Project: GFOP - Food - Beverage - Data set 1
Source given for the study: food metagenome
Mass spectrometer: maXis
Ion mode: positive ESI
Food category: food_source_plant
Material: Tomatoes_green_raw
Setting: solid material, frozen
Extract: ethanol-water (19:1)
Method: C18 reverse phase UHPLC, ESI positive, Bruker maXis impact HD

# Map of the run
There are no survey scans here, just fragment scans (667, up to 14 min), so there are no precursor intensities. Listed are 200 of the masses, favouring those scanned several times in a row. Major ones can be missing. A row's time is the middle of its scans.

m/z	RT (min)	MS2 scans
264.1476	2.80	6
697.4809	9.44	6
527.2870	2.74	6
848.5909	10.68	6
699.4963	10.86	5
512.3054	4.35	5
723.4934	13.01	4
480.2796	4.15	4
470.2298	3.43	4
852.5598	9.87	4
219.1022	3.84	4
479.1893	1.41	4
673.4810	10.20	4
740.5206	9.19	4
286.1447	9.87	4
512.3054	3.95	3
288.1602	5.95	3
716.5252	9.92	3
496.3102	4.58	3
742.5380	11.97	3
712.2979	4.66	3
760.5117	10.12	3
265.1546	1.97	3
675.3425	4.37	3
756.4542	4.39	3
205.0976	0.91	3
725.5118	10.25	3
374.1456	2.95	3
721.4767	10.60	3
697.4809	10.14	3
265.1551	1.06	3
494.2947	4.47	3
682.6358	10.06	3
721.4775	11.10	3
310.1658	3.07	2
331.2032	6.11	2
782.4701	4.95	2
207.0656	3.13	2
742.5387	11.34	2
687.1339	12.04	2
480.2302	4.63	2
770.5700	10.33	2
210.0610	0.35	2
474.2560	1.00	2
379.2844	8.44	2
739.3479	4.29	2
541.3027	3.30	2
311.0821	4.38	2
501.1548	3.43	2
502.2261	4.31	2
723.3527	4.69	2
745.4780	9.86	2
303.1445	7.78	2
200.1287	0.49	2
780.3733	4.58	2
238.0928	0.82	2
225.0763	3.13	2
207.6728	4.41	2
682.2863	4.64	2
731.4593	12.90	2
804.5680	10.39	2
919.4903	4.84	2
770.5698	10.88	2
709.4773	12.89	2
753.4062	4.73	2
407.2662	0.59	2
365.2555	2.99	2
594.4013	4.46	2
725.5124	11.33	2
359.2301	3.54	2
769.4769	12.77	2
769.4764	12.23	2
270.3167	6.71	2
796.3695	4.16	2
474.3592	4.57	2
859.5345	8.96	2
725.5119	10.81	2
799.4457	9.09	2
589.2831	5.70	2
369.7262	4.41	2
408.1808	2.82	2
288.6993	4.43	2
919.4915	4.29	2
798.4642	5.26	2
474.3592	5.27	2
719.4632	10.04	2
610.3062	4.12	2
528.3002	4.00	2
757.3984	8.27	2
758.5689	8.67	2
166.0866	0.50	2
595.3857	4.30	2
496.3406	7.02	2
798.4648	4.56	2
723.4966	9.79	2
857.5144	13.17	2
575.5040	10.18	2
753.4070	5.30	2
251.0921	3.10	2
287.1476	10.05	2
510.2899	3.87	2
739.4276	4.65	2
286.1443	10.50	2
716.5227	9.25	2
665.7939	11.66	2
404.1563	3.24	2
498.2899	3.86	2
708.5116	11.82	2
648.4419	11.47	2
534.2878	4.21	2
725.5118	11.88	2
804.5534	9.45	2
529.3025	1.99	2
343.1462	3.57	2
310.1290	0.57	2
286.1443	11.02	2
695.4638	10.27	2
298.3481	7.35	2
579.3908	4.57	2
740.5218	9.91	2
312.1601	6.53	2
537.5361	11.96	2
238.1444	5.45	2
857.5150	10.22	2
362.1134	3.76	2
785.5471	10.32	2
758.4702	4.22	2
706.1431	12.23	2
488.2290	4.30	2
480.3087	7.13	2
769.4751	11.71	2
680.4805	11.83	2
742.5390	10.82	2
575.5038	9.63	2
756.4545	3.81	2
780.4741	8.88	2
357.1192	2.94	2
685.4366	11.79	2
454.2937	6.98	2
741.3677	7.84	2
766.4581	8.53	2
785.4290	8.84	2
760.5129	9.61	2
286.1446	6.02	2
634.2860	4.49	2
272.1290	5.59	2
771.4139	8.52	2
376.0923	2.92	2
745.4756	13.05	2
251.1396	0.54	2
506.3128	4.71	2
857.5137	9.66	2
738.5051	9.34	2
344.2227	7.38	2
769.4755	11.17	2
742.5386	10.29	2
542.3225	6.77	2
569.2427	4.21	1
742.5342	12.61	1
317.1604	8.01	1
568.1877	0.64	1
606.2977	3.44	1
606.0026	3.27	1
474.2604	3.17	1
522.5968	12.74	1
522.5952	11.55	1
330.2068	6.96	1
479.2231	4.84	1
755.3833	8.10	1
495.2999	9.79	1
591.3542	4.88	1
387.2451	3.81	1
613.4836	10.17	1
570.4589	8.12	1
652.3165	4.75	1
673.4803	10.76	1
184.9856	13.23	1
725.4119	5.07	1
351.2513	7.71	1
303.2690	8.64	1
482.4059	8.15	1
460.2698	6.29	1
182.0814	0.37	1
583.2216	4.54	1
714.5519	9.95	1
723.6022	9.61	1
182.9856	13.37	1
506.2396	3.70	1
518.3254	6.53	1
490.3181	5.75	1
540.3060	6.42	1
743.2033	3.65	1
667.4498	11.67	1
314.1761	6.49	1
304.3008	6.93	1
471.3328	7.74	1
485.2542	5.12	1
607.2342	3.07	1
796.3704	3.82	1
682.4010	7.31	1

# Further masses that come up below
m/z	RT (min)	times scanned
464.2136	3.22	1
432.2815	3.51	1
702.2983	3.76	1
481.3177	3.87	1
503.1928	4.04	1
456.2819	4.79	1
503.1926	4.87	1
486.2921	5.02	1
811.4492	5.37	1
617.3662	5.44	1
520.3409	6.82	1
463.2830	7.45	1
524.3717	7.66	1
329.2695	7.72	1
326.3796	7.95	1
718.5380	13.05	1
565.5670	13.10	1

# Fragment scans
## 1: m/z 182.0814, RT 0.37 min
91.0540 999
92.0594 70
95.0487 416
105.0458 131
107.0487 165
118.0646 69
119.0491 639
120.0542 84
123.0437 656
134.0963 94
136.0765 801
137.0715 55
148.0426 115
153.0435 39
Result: Neutral formula C9H11NO3 ([M+H]+); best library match Tyrosine, SMILES c1cc(O)ccc1CC(N)C(=O)O. Belongs to Organic acids and derivatives > Carboxylic acids and derivatives.
Peak assignments: 91.0540: C7H7+ benzyl/tropylium | 95.0487: C6H7O+ (loss of C3H5NO2) | 107.0487: C7H7O+ hydroxybenzyl | 119.0491: C8H7O+ (loss of CH5NO2) | 123.0437: C7H7O2+ (loss of C2H5NO) | 136.0765: C8H10NO+ tyrosine immonium

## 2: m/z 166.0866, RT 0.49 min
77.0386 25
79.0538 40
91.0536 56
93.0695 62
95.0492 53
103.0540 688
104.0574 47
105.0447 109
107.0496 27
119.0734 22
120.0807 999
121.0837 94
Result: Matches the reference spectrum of Phenylalanine. Formula C9H11NO2, ion [M+H]+, structure NC(Cc1ccccc1)C(=O)O.
Peak assignments: 79.0538: C6H7+ (loss of C3H5NO2) | 91.0536: C7H7+ benzyl/tropylium | 93.0695: C7H9+ (loss of C2H3NO2) | 95.0492: C6H7O+ (loss of C3H5NO) | 103.0540: C8H7+ (loss of CH5NO2) | 120.0807: C8H10N+ phenylalanine immonium

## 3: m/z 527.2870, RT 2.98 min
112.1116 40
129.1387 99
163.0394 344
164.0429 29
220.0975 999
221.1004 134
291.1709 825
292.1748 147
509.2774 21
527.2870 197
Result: [M+H]+ of C28H38N4O6; best candidate, uncertain: O=C(C=Cc1ccc(O)c(O)c1)NCCCNCCCCNCCCNC(=O)C=Cc1ccc(O)c(O)c1. Class: Cinnamic acids and derivatives.
Peak assignments: 129.1387: C7H17N2+ | 163.0394: C9H7O3+ | 220.0975: C12H14NO3+ | 291.1709: C16H23N2O3+ | 527.2870: C28H39N4O6+ (precursor)
Possible structures for C28H38N4O6 [M+H]+ (probability): 54% O=C(C=Cc1ccc(O)c(O)c1)NCCCNCCCCNCCCNC(=O)C=Cc1ccc(O)c(O)c1 | 4% NCCCNCCCCN(CCCNC(=O)C=Cc1ccc(O)c(O)c1)C(=O)C=Cc1ccc(O)c(O)c1 | 4% NCCCN(CCCCN(CCCN)C(=O)C=Cc1ccc(O)c(O)c1)C(=O)C=Cc1ccc(O)c(O)c1 | 38% not listed

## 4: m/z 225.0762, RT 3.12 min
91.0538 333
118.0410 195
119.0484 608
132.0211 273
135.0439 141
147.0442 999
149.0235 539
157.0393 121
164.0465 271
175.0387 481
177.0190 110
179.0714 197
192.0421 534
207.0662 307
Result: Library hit: Sinapic acid; C11H12O5; [M+H]+; COc1cc(C=CC(=O)O)cc(OC)c1O.
Peak assignments: 91.0538: C7H7+ benzyl/tropylium | 118.0410: C8H6O+• | 119.0484: C8H7O+ | 135.0439: C8H7O2+ (loss of C3H6O3) | 147.0442: C9H7O2+ coumaroyl acylium | 149.0235: C8H5O3+ (loss of C3H8O2) | 164.0465: C9H8O3+• | 175.0387: C10H7O3+ | 177.0190: C9H5O4+ | 192.0421: C10H8O4+•

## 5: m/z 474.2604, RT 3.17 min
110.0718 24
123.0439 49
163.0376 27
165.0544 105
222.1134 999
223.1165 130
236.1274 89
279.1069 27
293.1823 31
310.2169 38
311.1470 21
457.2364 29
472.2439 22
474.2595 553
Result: Likely Di-dihydrocaffeoyl spermidine, O=C(CCc1ccc(O)c(O)c1)NCCCCNCCCNC(=O)CCc1ccc(O)c(O)c1 (C25H35N3O6, [M+H]+). Class: Phenols.
Peak assignments: 123.0439: C7H7O2+ | 165.0544: C9H9O3+ | 222.1134: C12H16NO3+ | 236.1274: C13H18NO3+ | 474.2595: C25H36N3O6+ (precursor)
Possible structures for C25H35N3O6 [M+H]+ (probability): 79% Di-dihydrocaffeoyl spermidine, O=C(CCc1ccc(O)c(O)c1)NCCCCNCCCNC(=O)CCc1ccc(O)c(O)c1 | 6% NCCCCN(CCCNC(=O)CCc1ccc(O)c(O)c1)C(=O)CCc1ccc(O)c(O)c1 | 3% NCCCNCCCCN(C(=O)CCc1ccc(O)c(O)c1)C(=O)CCc1ccc(O)c(O)c1 | 3% NCCCN(CCCCNC(=O)CCc1ccc(O)c(O)c1)C(=O)CCc1ccc(O)c(O)c1 | 9% not listed

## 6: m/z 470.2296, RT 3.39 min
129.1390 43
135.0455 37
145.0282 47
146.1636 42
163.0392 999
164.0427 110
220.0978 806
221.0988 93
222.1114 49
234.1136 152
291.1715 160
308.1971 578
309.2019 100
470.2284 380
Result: Di-caffeoyl-spermidine, C25H31N3O6, [M+H]+, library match (level 2). SMILES O=C(C=Cc1ccc(O)c(O)c1)NCCCCNCCCNC(=O)C=Cc1ccc(O)c(O)c1.
Peak assignments: 129.1390: C7H17N2+ | 163.0392: C9H7O3+ caffeoyl acylium | 220.0978: C12H14NO3+ | 291.1715: C16H23N2O3+ | 308.1971: C16H26N3O3+ | 470.2284: C25H32N3O6+ (precursor)

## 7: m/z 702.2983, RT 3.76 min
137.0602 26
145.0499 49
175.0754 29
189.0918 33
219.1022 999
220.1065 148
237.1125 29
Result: Tentatively COc1cc(C2c3cc(O)c(OC)cc3CC(CO)C2COC2OC(CO)C(O)C(O)C2OC2OC(CO)C(O)C(O)C2O)ccc1O or a related isomer (C32H44O16, [M+NH4]+). Class: Lignan glycosides.
Peak assignments: 145.0499: C6H9O4+ | 219.1022: C13H15O3+
Possible structures for C32H44O16 [M+NH4]+ (probability): 13% COc1cc(C2c3cc(O)c(OC)cc3CC(CO)C2COC2OC(CO)C(O)C(O)C2OC2OC(CO)C(O)C(O)C2O)ccc1O | 8% Clemastanin B, COc1cc(CC2COC(c3ccc(OC4OC(CO)C(O)C(O)C4O)c(OC)c3)C2CO)ccc1OC1OC(CO)C(O)C(O)C1O | 79% not listed

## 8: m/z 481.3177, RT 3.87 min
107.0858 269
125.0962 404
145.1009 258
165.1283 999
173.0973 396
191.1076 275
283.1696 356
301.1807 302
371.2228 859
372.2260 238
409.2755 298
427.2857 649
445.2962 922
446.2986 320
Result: Likely Ecdysterone, CC(C)(O)CCC(O)C(C)(O)C1CCC2(O)C3=CC(=O)C4CC(O)C(O)CC4(C)C3CCC12C or a close isomer (C27H44O7, [M+H]+). Class: Steroids and steroid derivatives.
Peak assignments: 107.0858: C8H11+ | 125.0962: C8H13O+ | 145.1009: C11H13+ | 165.1283: C11H17O+ | 191.1076: C12H15O2+ | 409.2755: C27H37O3+ | 427.2857: C27H39O4+ (loss of 3 H2O) | 445.2962: C27H41O5+ (loss of 2 H2O)

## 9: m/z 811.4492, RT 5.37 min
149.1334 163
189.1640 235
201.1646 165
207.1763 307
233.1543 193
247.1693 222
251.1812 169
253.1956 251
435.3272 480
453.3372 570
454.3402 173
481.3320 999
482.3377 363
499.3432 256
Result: Tentatively Esculentoside C, COC(=O)C1(C)CCC2(C(=O)O)CCC3(C)C(=CCC4C5(C)CCC(OC6OCC(OC7OC(CO)C(O)C(O)C7O)C(O)C6O)C(C)(CO)C5CCC43C)C2C1 or a related isomer (C42H66O15, [M+H]+). Class: Prenol lipids.
Peak assignments: 149.1334: C11H17+ | 189.1640: C14H21+ | 201.1646: C15H21+ | 233.1543: C15H21O2+ | 247.1693: C16H23O2+ | 253.1956: C19H25+ | 435.3272: C30H43O2+ | 453.3372: C30H45O3+ | 481.3320: C31H45O4+ | 499.3432: C31H47O5+
Possible structures for C42H66O15 [M+H]+ (probability): 15% Esculentoside C, COC(=O)C1(C)CCC2(C(=O)O)CCC3(C)C(=CCC4C5(C)CCC(OC6OCC(OC7OC(CO)C(O)C(O)C7O)C(O)C6O)C(C)(CO)C5CCC43C)C2C1 | 15% COC(=O)C1(C)CCC2(C(=O)OC3OC(CO)C(O)C(O)C3O)CCC3(C)C(=CCC4C5(C)CCC(OC6OCC(O)C(O)C6O)C(C)(CO)C5CCC43C)C2C1 | 7% COC(=O)C1(C)CCC2(C(=O)O)CCC3(C)C(=CCC4C5(C)CCC(OC6OCC(O)C(O)C6OC6OC(CO)C(O)C(O)C6O)C(C)(CO)C5CCC43C)C2C1 | 63% not listed

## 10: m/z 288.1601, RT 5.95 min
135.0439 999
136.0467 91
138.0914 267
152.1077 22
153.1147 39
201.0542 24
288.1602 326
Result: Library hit: Piperanine; C17H21NO3; [M+H]+; O=C(C=CCCc1ccc2c(c1)OCO2)N1CCCCC1. Compound class: Organoheterocyclic compounds / Benzodioxoles.
Peak assignments: 135.0439: C8H7O2+ methylenedioxybenzyl or methoxybenzoyl | 138.0914: C8H12NO+ | 152.1077: C9H14NO+ | 288.1602: C17H22NO3+ (precursor)

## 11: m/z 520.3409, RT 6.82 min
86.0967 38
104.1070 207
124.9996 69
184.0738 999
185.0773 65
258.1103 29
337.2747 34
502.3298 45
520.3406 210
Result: [M+H]+ of LPC 18:2, C26H50NO7P (rule-based lipid annotation).
Peak assignments: 104.1070: C5H14NO+ | 124.9996: C2H6O4P+ | 184.0738: C5H15NO4P+ | 502.3298: C26H49NO6P+ (loss of H2O) | 520.3406: C26H51NO7P+ (precursor)

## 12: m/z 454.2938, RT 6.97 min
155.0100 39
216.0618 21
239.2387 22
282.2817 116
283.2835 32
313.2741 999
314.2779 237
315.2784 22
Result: [M+H]+ of LPE 16:0, C21H44NO7P (rule-based lipid annotation). Branching and the place of the chain on the backbone are not determined.
Peak assignments: 313.2741: C19H37O3+

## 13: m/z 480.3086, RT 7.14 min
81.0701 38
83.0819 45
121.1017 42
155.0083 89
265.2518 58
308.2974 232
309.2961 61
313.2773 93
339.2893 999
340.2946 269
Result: Lipid: LPE 18:1 (C23H46NO7P, [M+H]+).
Peak assignments: 121.1017: C9H13+ | 265.2518: C18H33O+ | 339.2893: C21H39O3+

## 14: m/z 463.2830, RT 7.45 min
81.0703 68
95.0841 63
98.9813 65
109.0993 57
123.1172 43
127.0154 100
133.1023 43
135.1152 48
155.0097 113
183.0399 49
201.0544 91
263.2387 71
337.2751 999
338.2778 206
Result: Tentatively CCCCCC=CCC=CCCCCCCCC(=O)OCC(O)COP(=O)(O)OCC or a related isomer (C23H43O7P, [M+H]+). Class: Glycerophospholipids.
Peak assignments: 81.0703: C6H9+ | 123.1172: C9H15+ | 127.0154: C2H8O4P+ | 155.0097: C3H8O5P+ | 201.0544: C12H9O3+ | 337.2751: C21H37O3+
Possible structures for C23H43O7P [M+H]+ (probability): 41% CCCCCC=CCC=CCCCCCCCC(=O)OCC(O)COP(=O)(O)OCC | 5% CCCCCC=CCC=CCCCCCCCC(=O)OC(CO)COP(=O)(O)OCC (in silico) | 54% not listed

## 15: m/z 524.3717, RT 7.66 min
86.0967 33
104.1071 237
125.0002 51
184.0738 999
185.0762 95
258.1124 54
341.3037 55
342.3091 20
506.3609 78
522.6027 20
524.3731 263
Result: lysophosphatidylcholine; LPC 18:0; C26H54NO7P; [M+H]+.
Peak assignments: 104.1071: C5H14NO+ | 125.0002: C2H6O4P+ | 184.0738: C5H15NO4P+ | 341.3037: C21H41O3+ | 506.3609: C26H53NO6P+ (loss of H2O) | 524.3731: C26H55NO7P+ (precursor)

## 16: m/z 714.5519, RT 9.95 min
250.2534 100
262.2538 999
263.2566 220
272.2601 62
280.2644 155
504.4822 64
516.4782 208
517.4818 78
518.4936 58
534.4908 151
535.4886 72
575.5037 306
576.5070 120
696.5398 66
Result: Tentatively the lipid HexCer 34:2;O3 (C40H75NO9, [M+H]+).
Peak assignments: 250.2534: C17H32N+ | 262.2538: C18H32N+ | 280.2644: C18H34NO+ | 516.4782: C34H62NO2+ | 518.4936: C34H64NO2+ | 535.4886: C38H63O+ | 575.5037: C37H67O4+ | 696.5398: C40H74NO8+ (loss of H2O)

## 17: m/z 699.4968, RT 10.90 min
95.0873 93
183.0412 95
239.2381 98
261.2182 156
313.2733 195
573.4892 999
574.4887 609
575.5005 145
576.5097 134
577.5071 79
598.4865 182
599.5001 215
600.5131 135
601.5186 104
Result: Tentatively CCC=CCC=CCC=CCCCCCCCC(=O)OC(COC(=O)CCCCCCCCCCCCCCC)COP(=O)(O)OCC or a related isomer (C39H71O8P, [M+H]+). Class: Glycerophospholipids.
Peak assignments: 183.0412: C5H12O5P+ | 313.2733: C19H37O3+ | 573.4892: C37H65O4+ | 576.5097: C37H68O4+• | 600.5131: C39H68O4+• | 601.5186: C39H69O4+ (loss of H3PO4)

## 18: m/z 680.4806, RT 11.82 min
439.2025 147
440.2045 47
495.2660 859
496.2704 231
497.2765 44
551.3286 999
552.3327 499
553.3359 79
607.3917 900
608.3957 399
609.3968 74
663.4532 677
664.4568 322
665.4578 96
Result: Likely Tris(2,4-di-tert-butylphenyl)phosphate, CC(C)(C)c1ccc(OP(=O)(Oc2ccc(C(C)(C)C)cc2C(C)(C)C)Oc2ccc(C(C)(C)C)cc2C(C)(C)C)c(C(C)(C)C)c1 (C42H63O4P, [M+NH4]+). Class: Organic phosphoric acids and derivatives.
Peak assignments: 439.2025: C26H32O4P+ | 495.2660: C30H40O4P+ | 551.3286: C34H48O4P+ | 607.3917: C38H56O4P+ (loss of C4H11N) | 663.4532: C42H64O4P+ (loss of NH3)
Possible structures for C42H63O4P [M+NH4]+ (probability): 80% Tris(2,4-di-tert-butylphenyl)phosphate, CC(C)(C)c1ccc(OP(=O)(Oc2ccc(C(C)(C)C)cc2C(C)(C)C)Oc2ccc(C(C)(C)C)cc2C(C)(C)C)c(C(C)(C)C)c1 | 20% not listed

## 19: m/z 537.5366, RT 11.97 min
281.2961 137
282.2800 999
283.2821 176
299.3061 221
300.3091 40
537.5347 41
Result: Tentatively N-[2-(hexadecanoylamino)ethyl]hexadecanamide, CCCCCCCCCCCCCCCC(=O)NCCNC(=O)CCCCCCCCCCCCCCC or a related isomer (C34H68N2O2, [M+H]+). Class: Fatty Acyls.
Peak assignments: 281.2961: C18H37N2+ | 282.2800: C18H36NO+ | 299.3061: C18H39N2O+ | 537.5347: C34H69N2O2+ (precursor)

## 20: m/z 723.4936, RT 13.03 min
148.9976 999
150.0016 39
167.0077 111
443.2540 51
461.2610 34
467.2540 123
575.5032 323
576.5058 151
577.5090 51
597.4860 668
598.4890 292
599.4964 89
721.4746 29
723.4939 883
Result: Tentatively CCCCCC=CCC=CCCCCCCCC(=O)OCC(COP(=O)(O)OCC)OC(=O)CCCCCCCCCCCCCCC or a related isomer (C39H73O8P, [M+Na]+). Class: Glycerophospholipids.
Peak assignments: 148.9976: C2H7NaO4P+ | 167.0077: C2H9NaO5P+ | 467.2540: C23H41NaO6P+ | 723.4939: C39H73NaO8P+ (precursor)

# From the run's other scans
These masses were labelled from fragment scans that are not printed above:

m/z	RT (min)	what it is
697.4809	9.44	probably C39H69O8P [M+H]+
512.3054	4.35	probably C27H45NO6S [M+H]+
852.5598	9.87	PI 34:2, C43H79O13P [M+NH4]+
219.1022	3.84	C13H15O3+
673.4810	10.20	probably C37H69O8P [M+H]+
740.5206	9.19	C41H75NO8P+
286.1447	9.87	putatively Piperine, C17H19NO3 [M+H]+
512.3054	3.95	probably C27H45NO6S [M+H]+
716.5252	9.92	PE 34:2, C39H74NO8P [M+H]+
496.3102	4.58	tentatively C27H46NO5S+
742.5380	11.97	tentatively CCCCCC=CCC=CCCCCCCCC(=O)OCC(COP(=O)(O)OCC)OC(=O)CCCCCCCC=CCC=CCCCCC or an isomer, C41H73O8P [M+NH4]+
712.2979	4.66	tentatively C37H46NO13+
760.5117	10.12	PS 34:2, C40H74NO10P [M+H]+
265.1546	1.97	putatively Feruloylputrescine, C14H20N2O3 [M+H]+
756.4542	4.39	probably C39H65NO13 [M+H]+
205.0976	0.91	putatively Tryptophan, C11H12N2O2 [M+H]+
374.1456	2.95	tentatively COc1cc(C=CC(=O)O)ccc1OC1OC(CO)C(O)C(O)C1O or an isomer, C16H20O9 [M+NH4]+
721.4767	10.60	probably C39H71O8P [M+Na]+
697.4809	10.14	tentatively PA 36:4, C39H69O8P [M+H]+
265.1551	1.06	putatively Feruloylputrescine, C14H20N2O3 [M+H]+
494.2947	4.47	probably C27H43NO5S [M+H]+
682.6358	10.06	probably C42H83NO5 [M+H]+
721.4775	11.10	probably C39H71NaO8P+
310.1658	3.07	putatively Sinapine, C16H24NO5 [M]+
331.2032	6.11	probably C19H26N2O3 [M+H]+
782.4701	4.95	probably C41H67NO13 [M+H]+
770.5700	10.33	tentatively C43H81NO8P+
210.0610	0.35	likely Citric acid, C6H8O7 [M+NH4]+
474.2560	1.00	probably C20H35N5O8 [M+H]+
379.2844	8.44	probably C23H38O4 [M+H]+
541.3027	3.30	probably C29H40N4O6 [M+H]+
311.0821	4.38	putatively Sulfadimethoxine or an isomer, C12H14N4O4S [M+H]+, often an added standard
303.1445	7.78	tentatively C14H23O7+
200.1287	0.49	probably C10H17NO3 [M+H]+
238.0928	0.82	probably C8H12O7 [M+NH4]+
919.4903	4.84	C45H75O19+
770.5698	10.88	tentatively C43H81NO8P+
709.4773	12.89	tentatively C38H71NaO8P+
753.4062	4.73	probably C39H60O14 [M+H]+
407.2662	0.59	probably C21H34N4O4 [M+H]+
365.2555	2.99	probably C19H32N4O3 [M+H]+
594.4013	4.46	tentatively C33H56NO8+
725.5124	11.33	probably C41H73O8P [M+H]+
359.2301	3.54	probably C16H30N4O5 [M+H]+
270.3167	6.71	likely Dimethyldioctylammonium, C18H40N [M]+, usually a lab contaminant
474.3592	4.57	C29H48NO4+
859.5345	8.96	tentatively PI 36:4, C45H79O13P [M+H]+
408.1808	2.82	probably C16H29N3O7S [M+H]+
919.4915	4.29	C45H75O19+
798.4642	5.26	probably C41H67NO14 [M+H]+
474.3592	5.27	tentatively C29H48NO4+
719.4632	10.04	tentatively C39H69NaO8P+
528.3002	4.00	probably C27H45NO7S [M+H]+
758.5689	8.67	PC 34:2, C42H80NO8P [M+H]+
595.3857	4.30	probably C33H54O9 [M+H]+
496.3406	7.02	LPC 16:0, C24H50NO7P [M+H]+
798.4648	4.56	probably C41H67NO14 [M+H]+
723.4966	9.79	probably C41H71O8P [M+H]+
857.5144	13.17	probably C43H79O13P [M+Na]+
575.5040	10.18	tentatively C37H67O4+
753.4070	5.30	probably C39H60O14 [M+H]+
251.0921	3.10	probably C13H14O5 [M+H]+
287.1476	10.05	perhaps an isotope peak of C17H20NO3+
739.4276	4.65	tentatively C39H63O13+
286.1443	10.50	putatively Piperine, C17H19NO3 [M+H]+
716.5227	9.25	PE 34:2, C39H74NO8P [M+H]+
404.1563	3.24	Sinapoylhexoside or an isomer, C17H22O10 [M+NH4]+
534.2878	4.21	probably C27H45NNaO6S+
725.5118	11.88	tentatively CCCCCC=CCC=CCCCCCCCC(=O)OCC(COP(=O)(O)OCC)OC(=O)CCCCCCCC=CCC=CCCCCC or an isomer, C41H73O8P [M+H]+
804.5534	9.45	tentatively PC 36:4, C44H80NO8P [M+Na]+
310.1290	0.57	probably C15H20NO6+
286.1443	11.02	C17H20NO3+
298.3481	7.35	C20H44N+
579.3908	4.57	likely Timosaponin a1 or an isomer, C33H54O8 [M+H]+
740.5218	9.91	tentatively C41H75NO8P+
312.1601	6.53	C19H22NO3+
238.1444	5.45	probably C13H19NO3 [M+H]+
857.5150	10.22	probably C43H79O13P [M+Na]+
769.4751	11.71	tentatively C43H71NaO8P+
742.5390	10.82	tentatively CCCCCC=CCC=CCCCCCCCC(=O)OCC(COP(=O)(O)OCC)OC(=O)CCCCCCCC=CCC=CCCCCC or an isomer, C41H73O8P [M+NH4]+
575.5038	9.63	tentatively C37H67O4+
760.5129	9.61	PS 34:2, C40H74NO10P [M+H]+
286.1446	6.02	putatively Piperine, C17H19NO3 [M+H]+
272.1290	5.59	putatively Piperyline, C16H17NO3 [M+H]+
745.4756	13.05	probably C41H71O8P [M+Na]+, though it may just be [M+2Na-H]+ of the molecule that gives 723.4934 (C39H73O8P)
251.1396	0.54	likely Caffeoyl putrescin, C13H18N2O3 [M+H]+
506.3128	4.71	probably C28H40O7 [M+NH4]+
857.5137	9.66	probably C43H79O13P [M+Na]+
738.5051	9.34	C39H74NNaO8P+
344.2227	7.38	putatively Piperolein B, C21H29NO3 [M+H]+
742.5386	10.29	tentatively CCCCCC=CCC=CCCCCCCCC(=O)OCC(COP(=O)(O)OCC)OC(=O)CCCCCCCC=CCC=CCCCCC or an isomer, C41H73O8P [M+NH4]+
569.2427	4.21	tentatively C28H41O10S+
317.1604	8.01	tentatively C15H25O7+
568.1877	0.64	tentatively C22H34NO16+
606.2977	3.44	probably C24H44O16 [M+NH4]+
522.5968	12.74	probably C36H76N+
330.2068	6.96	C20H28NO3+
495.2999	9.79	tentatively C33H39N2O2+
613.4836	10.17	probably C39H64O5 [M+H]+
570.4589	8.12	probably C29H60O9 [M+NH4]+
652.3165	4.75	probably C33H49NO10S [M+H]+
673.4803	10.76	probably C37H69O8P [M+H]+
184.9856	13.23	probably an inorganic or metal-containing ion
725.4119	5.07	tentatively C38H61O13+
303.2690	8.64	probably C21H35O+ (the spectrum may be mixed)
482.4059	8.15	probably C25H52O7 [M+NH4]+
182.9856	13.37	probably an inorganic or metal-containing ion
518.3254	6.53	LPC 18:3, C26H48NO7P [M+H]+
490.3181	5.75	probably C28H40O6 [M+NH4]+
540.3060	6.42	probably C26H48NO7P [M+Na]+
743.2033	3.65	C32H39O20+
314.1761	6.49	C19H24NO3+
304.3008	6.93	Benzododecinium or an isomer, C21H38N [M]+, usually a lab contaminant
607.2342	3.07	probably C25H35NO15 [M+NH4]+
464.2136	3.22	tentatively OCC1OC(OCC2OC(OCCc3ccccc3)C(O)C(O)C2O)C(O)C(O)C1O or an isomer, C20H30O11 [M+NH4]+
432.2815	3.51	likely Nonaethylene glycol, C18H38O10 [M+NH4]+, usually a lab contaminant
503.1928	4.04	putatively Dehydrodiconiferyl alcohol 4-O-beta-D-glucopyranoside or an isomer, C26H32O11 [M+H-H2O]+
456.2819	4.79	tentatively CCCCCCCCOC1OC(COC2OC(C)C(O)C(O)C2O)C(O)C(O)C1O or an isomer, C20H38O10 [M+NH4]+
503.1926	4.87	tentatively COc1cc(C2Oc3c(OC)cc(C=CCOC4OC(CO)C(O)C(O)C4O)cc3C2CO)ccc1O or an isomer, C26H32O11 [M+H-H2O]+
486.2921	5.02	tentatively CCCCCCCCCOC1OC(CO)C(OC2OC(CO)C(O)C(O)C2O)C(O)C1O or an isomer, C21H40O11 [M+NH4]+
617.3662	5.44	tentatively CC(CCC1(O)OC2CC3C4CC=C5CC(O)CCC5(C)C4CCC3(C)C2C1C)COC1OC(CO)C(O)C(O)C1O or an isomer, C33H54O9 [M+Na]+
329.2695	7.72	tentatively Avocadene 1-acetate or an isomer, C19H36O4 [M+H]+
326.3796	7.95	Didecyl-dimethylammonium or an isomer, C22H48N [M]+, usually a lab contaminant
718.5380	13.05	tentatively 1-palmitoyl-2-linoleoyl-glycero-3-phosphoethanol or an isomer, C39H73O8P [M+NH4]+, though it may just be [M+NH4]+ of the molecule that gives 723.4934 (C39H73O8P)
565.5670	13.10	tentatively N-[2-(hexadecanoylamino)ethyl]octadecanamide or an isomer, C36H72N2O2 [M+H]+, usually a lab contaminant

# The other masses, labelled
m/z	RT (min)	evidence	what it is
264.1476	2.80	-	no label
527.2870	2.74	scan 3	tentatively O=C(C=Cc1ccc(O)c(O)c1)NCCCNCCCCNCCCNC(=O)C=Cc1ccc(O)c(O)c1, C28H38N4O6 [M+H]+
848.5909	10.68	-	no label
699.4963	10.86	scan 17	tentatively CCC=CCC=CCC=CCCCCCCCC(=O)OC(COC(=O)CCCCCCCCCCCCCCC)COP(=O)(O)OCC or an isomer, C39H71O8P [M+H]+
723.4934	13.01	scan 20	tentatively CCCCCC=CCC=CCCCCCCCC(=O)OCC(COP(=O)(O)OCC)OC(=O)CCCCCCCCCCCCCCC or an isomer, C39H73O8P [M+Na]+
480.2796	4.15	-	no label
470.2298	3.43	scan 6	putatively Di-caffeoyl-spermidine, C25H31N3O6 [M+H]+
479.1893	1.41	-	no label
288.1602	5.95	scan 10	putatively Piperanine, C17H21NO3 [M+H]+
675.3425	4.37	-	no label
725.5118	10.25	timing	probably [M+H]+ of the molecule that gives 742.5386 (C41H73O8P)
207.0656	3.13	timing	probably [M+H-H2O]+ of the molecule that gives 225.0763 (putatively Sinapic acid)
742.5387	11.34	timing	probably [M+NH4]+ of the molecule that gives 725.5124 (C41H73O8P)
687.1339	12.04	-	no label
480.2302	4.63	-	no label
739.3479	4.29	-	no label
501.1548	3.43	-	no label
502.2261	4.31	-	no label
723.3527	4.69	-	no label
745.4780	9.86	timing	probably [M+Na]+ of the molecule that gives 723.4966 (C41H71O8P)
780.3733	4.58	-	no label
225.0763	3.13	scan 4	putatively Sinapic acid, C11H12O5 [M+H]+
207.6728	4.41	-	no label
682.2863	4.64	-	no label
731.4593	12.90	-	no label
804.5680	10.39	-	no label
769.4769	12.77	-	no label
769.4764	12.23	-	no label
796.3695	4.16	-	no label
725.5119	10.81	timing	probably [M+H]+ of the molecule that gives 742.5390 (C41H73O8P)
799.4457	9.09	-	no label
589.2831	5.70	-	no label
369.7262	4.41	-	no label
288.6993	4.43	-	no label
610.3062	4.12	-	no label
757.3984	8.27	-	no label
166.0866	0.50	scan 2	putatively Phenylalanine, C9H11NO2 [M+H]+
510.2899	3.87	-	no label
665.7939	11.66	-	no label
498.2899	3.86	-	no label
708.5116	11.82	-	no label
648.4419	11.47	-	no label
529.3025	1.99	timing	probably [2M+H]+ of the molecule that gives 265.1546 (putatively Feruloylputrescine)
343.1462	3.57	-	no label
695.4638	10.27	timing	probably [M+Na]+ of the molecule that gives 673.4810 (C37H69O8P)
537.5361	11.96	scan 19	tentatively N-[2-(hexadecanoylamino)ethyl]hexadecanamide or an isomer, C34H68N2O2 [M+H]+, usually a lab contaminant
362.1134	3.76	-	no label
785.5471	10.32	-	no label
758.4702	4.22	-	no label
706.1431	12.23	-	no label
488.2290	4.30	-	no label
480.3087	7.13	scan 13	LPE 18:1, C23H46NO7P [M+H]+
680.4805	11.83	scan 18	likely Tris(2,4-di-tert-butylphenyl)phosphate, C42H63O4P [M+NH4]+, usually a lab contaminant
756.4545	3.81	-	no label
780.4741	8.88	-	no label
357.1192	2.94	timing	probably [M+H]+ of the molecule that gives 374.1456 (tentatively COc1cc(C=CC(=O)O)ccc1OC1OC(CO)C(O)C(O)C1O or an isomer)
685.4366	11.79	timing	probably [M+Na]+ of the molecule that gives 680.4805 (likely Tris(2,4-di-tert-butylphenyl)phosphate), usually a lab contaminant
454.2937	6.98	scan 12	LPE 16:0, C21H44NO7P [M+H]+
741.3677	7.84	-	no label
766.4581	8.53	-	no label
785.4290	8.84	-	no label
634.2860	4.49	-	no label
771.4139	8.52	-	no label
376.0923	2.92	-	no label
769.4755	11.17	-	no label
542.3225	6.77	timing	probably [M+Na]+ of the molecule that gives 520.3409 (LPC 18:2)
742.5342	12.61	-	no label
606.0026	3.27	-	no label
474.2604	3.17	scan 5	likely Di-dihydrocaffeoyl spermidine, C25H35N3O6 [M+H]+
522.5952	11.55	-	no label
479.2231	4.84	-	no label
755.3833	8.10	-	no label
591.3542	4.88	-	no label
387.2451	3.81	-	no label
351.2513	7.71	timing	probably [M+Na]+ of the molecule that gives 329.2695 (tentatively Avocadene 1-acetate or an isomer)
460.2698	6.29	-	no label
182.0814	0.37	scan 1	putatively Tyrosine, C9H11NO3 [M+H]+
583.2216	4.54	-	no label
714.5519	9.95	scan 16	tentatively HexCer 34:2;O3, C40H75NO9 [M+H]+
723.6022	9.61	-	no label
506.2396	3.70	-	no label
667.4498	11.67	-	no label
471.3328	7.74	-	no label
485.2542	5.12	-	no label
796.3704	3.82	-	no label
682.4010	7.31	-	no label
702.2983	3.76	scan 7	tentatively COc1cc(C2c3cc(O)c(OC)cc3CC(CO)C2COC2OC(CO)C(O)C(O)C2OC2OC(CO)C(O)C(O)C2O)ccc1O or an isomer, C32H44O16 [M+NH4]+
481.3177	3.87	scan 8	likely Ecdysterone or an isomer, C27H44O7 [M+H]+
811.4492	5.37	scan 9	tentatively Esculentoside C or an isomer, C42H66O15 [M+H]+
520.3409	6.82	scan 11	LPC 18:2, C26H50NO7P [M+H]+
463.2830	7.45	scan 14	tentatively CCCCCC=CCC=CCCCCCCCC(=O)OCC(O)COP(=O)(O)OCC or an isomer, C23H43O7P [M+H]+
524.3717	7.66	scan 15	LPC 18:0, C26H54NO7P [M+H]+

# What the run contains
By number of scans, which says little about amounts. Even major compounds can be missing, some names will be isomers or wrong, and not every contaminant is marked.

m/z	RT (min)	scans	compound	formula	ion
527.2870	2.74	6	tentatively O=C(C=Cc1ccc(O)c(O)c1)NCCCNCCCCNCCCNC(=O)C=Cc1ccc(O)c(O)c1	C28H38N4O6	[M+H]+
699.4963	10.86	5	tentatively CCC=CCC=CCC=CCCCCCCCC(=O)OC(COC(=O)CCCCCCCCCCCCCCC)COP(=O)(O)OCC or an isomer	C39H71O8P	[M+H]+
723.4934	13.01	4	tentatively CCCCCC=CCC=CCCCCCCCC(=O)OCC(COP(=O)(O)OCC)OC(=O)CCCCCCCCCCCCCCC or an isomer	C39H73O8P	[M+Na]+
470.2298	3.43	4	putatively Di-caffeoyl-spermidine	C25H31N3O6	[M+H]+
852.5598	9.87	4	PI 34:2	C43H79O13P	[M+NH4]+
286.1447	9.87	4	putatively Piperine	C17H19NO3	[M+H]+
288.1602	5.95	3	putatively Piperanine	C17H21NO3	[M+H]+
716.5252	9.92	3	PE 34:2	C39H74NO8P	[M+H]+
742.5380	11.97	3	tentatively CCCCCC=CCC=CCCCCCCCC(=O)OCC(COP(=O)(O)OCC)OC(=O)CCCCCCCC=CCC=CCCCCC or an isomer	C41H73O8P	[M+NH4]+
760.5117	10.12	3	PS 34:2	C40H74NO10P	[M+H]+
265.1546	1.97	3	putatively Feruloylputrescine	C14H20N2O3	[M+H]+
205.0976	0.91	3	putatively Tryptophan	C11H12N2O2	[M+H]+
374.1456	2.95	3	tentatively COc1cc(C=CC(=O)O)ccc1OC1OC(CO)C(O)C(O)C1O or an isomer	C16H20O9	[M+NH4]+
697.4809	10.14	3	tentatively PA 36:4	C39H69O8P	[M+H]+
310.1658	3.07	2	putatively Sinapine	C16H24NO5	[M]+
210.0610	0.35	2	likely Citric acid	C6H8O7	[M+NH4]+
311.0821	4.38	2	putatively Sulfadimethoxine or an isomer, often an added standard	C12H14N4O4S	[M+H]+
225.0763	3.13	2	putatively Sinapic acid	C11H12O5	[M+H]+
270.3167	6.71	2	likely Dimethyldioctylammonium, usually a lab contaminant	C18H40N	[M]+
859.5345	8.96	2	tentatively PI 36:4	C45H79O13P	[M+H]+
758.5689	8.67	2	PC 34:2	C42H80NO8P	[M+H]+
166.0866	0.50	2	putatively Phenylalanine	C9H11NO2	[M+H]+
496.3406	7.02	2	LPC 16:0	C24H50NO7P	[M+H]+
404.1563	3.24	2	Sinapoylhexoside or an isomer	C17H22O10	[M+NH4]+
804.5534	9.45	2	tentatively PC 36:4	C44H80NO8P	[M+Na]+
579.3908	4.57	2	likely Timosaponin a1 or an isomer	C33H54O8	[M+H]+
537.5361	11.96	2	tentatively N-[2-(hexadecanoylamino)ethyl]hexadecanamide or an isomer, usually a lab contaminant	C34H68N2O2	[M+H]+
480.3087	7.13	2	LPE 18:1	C23H46NO7P	[M+H]+
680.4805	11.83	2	likely Tris(2,4-di-tert-butylphenyl)phosphate, usually a lab contaminant	C42H63O4P	[M+NH4]+
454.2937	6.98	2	LPE 16:0	C21H44NO7P	[M+H]+
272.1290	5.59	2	putatively Piperyline	C16H17NO3	[M+H]+
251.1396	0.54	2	likely Caffeoyl putrescin	C13H18N2O3	[M+H]+
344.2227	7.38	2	putatively Piperolein B	C21H29NO3	[M+H]+
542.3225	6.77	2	LPC 18:2	C26H50NO7P	probably [M+Na]+
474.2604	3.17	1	likely Di-dihydrocaffeoyl spermidine	C25H35N3O6	[M+H]+
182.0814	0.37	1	putatively Tyrosine	C9H11NO3	[M+H]+
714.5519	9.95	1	tentatively HexCer 34:2;O3	C40H75NO9	[M+H]+
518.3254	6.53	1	LPC 18:3	C26H48NO7P	[M+H]+
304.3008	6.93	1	Benzododecinium or an isomer, usually a lab contaminant	C21H38N	[M]+
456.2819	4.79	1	tentatively CCCCCCCCOC1OC(COC2OC(C)C(O)C(O)C2O)C(O)C(O)C1O or an isomer	C20H38O10	[M+NH4]+
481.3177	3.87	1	likely Ecdysterone or an isomer	C27H44O7	[M+H]+
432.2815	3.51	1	likely Nonaethylene glycol, usually a lab contaminant	C18H38O10	[M+NH4]+
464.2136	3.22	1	tentatively OCC1OC(OCC2OC(OCCc3ccccc3)C(O)C(O)C2O)C(O)C(O)C1O or an isomer	C20H30O11	[M+NH4]+
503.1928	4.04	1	putatively Dehydrodiconiferyl alcohol 4-O-beta-D-glucopyranoside or an isomer	C26H32O11	[M+H-H2O]+
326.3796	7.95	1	Didecyl-dimethylammonium or an isomer, usually a lab contaminant	C22H48N	[M]+
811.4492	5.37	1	tentatively Esculentoside C or an isomer	C42H66O15	[M+H]+
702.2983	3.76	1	tentatively COc1cc(C2c3cc(O)c(OC)cc3CC(CO)C2COC2OC(CO)C(O)C(O)C2OC2OC(CO)C(O)C(O)C2O)ccc1O or an isomer	C32H44O16	[M+NH4]+
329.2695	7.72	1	tentatively Avocadene 1-acetate or an isomer	C19H36O4	[M+H]+
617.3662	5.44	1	tentatively CC(CCC1(O)OC2CC3C4CC=C5CC(O)CCC5(C)C4CCC3(C)C2C1C)COC1OC(CO)C(O)C(O)C1O or an isomer	C33H54O9	[M+Na]+
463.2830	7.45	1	tentatively CCCCCC=CCC=CCCCCCCCC(=O)OCC(O)COP(=O)(O)OCC or an isomer	C23H43O7P	[M+H]+
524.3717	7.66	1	LPC 18:0	C26H54NO7P	[M+H]+
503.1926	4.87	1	tentatively COc1cc(C2Oc3c(OC)cc(C=CCOC4OC(CO)C(O)C(O)C4O)cc3C2CO)ccc1O or an isomer	C26H32O11	[M+H-H2O]+
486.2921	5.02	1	tentatively CCCCCCCCCOC1OC(CO)C(OC2OC(CO)C(O)C(O)C2O)C(O)C1O or an isomer	C21H40O11	[M+NH4]+
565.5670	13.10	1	tentatively N-[2-(hexadecanoylamino)ethyl]octadecanamide or an isomer, usually a lab contaminant	C36H72N2O2	[M+H]+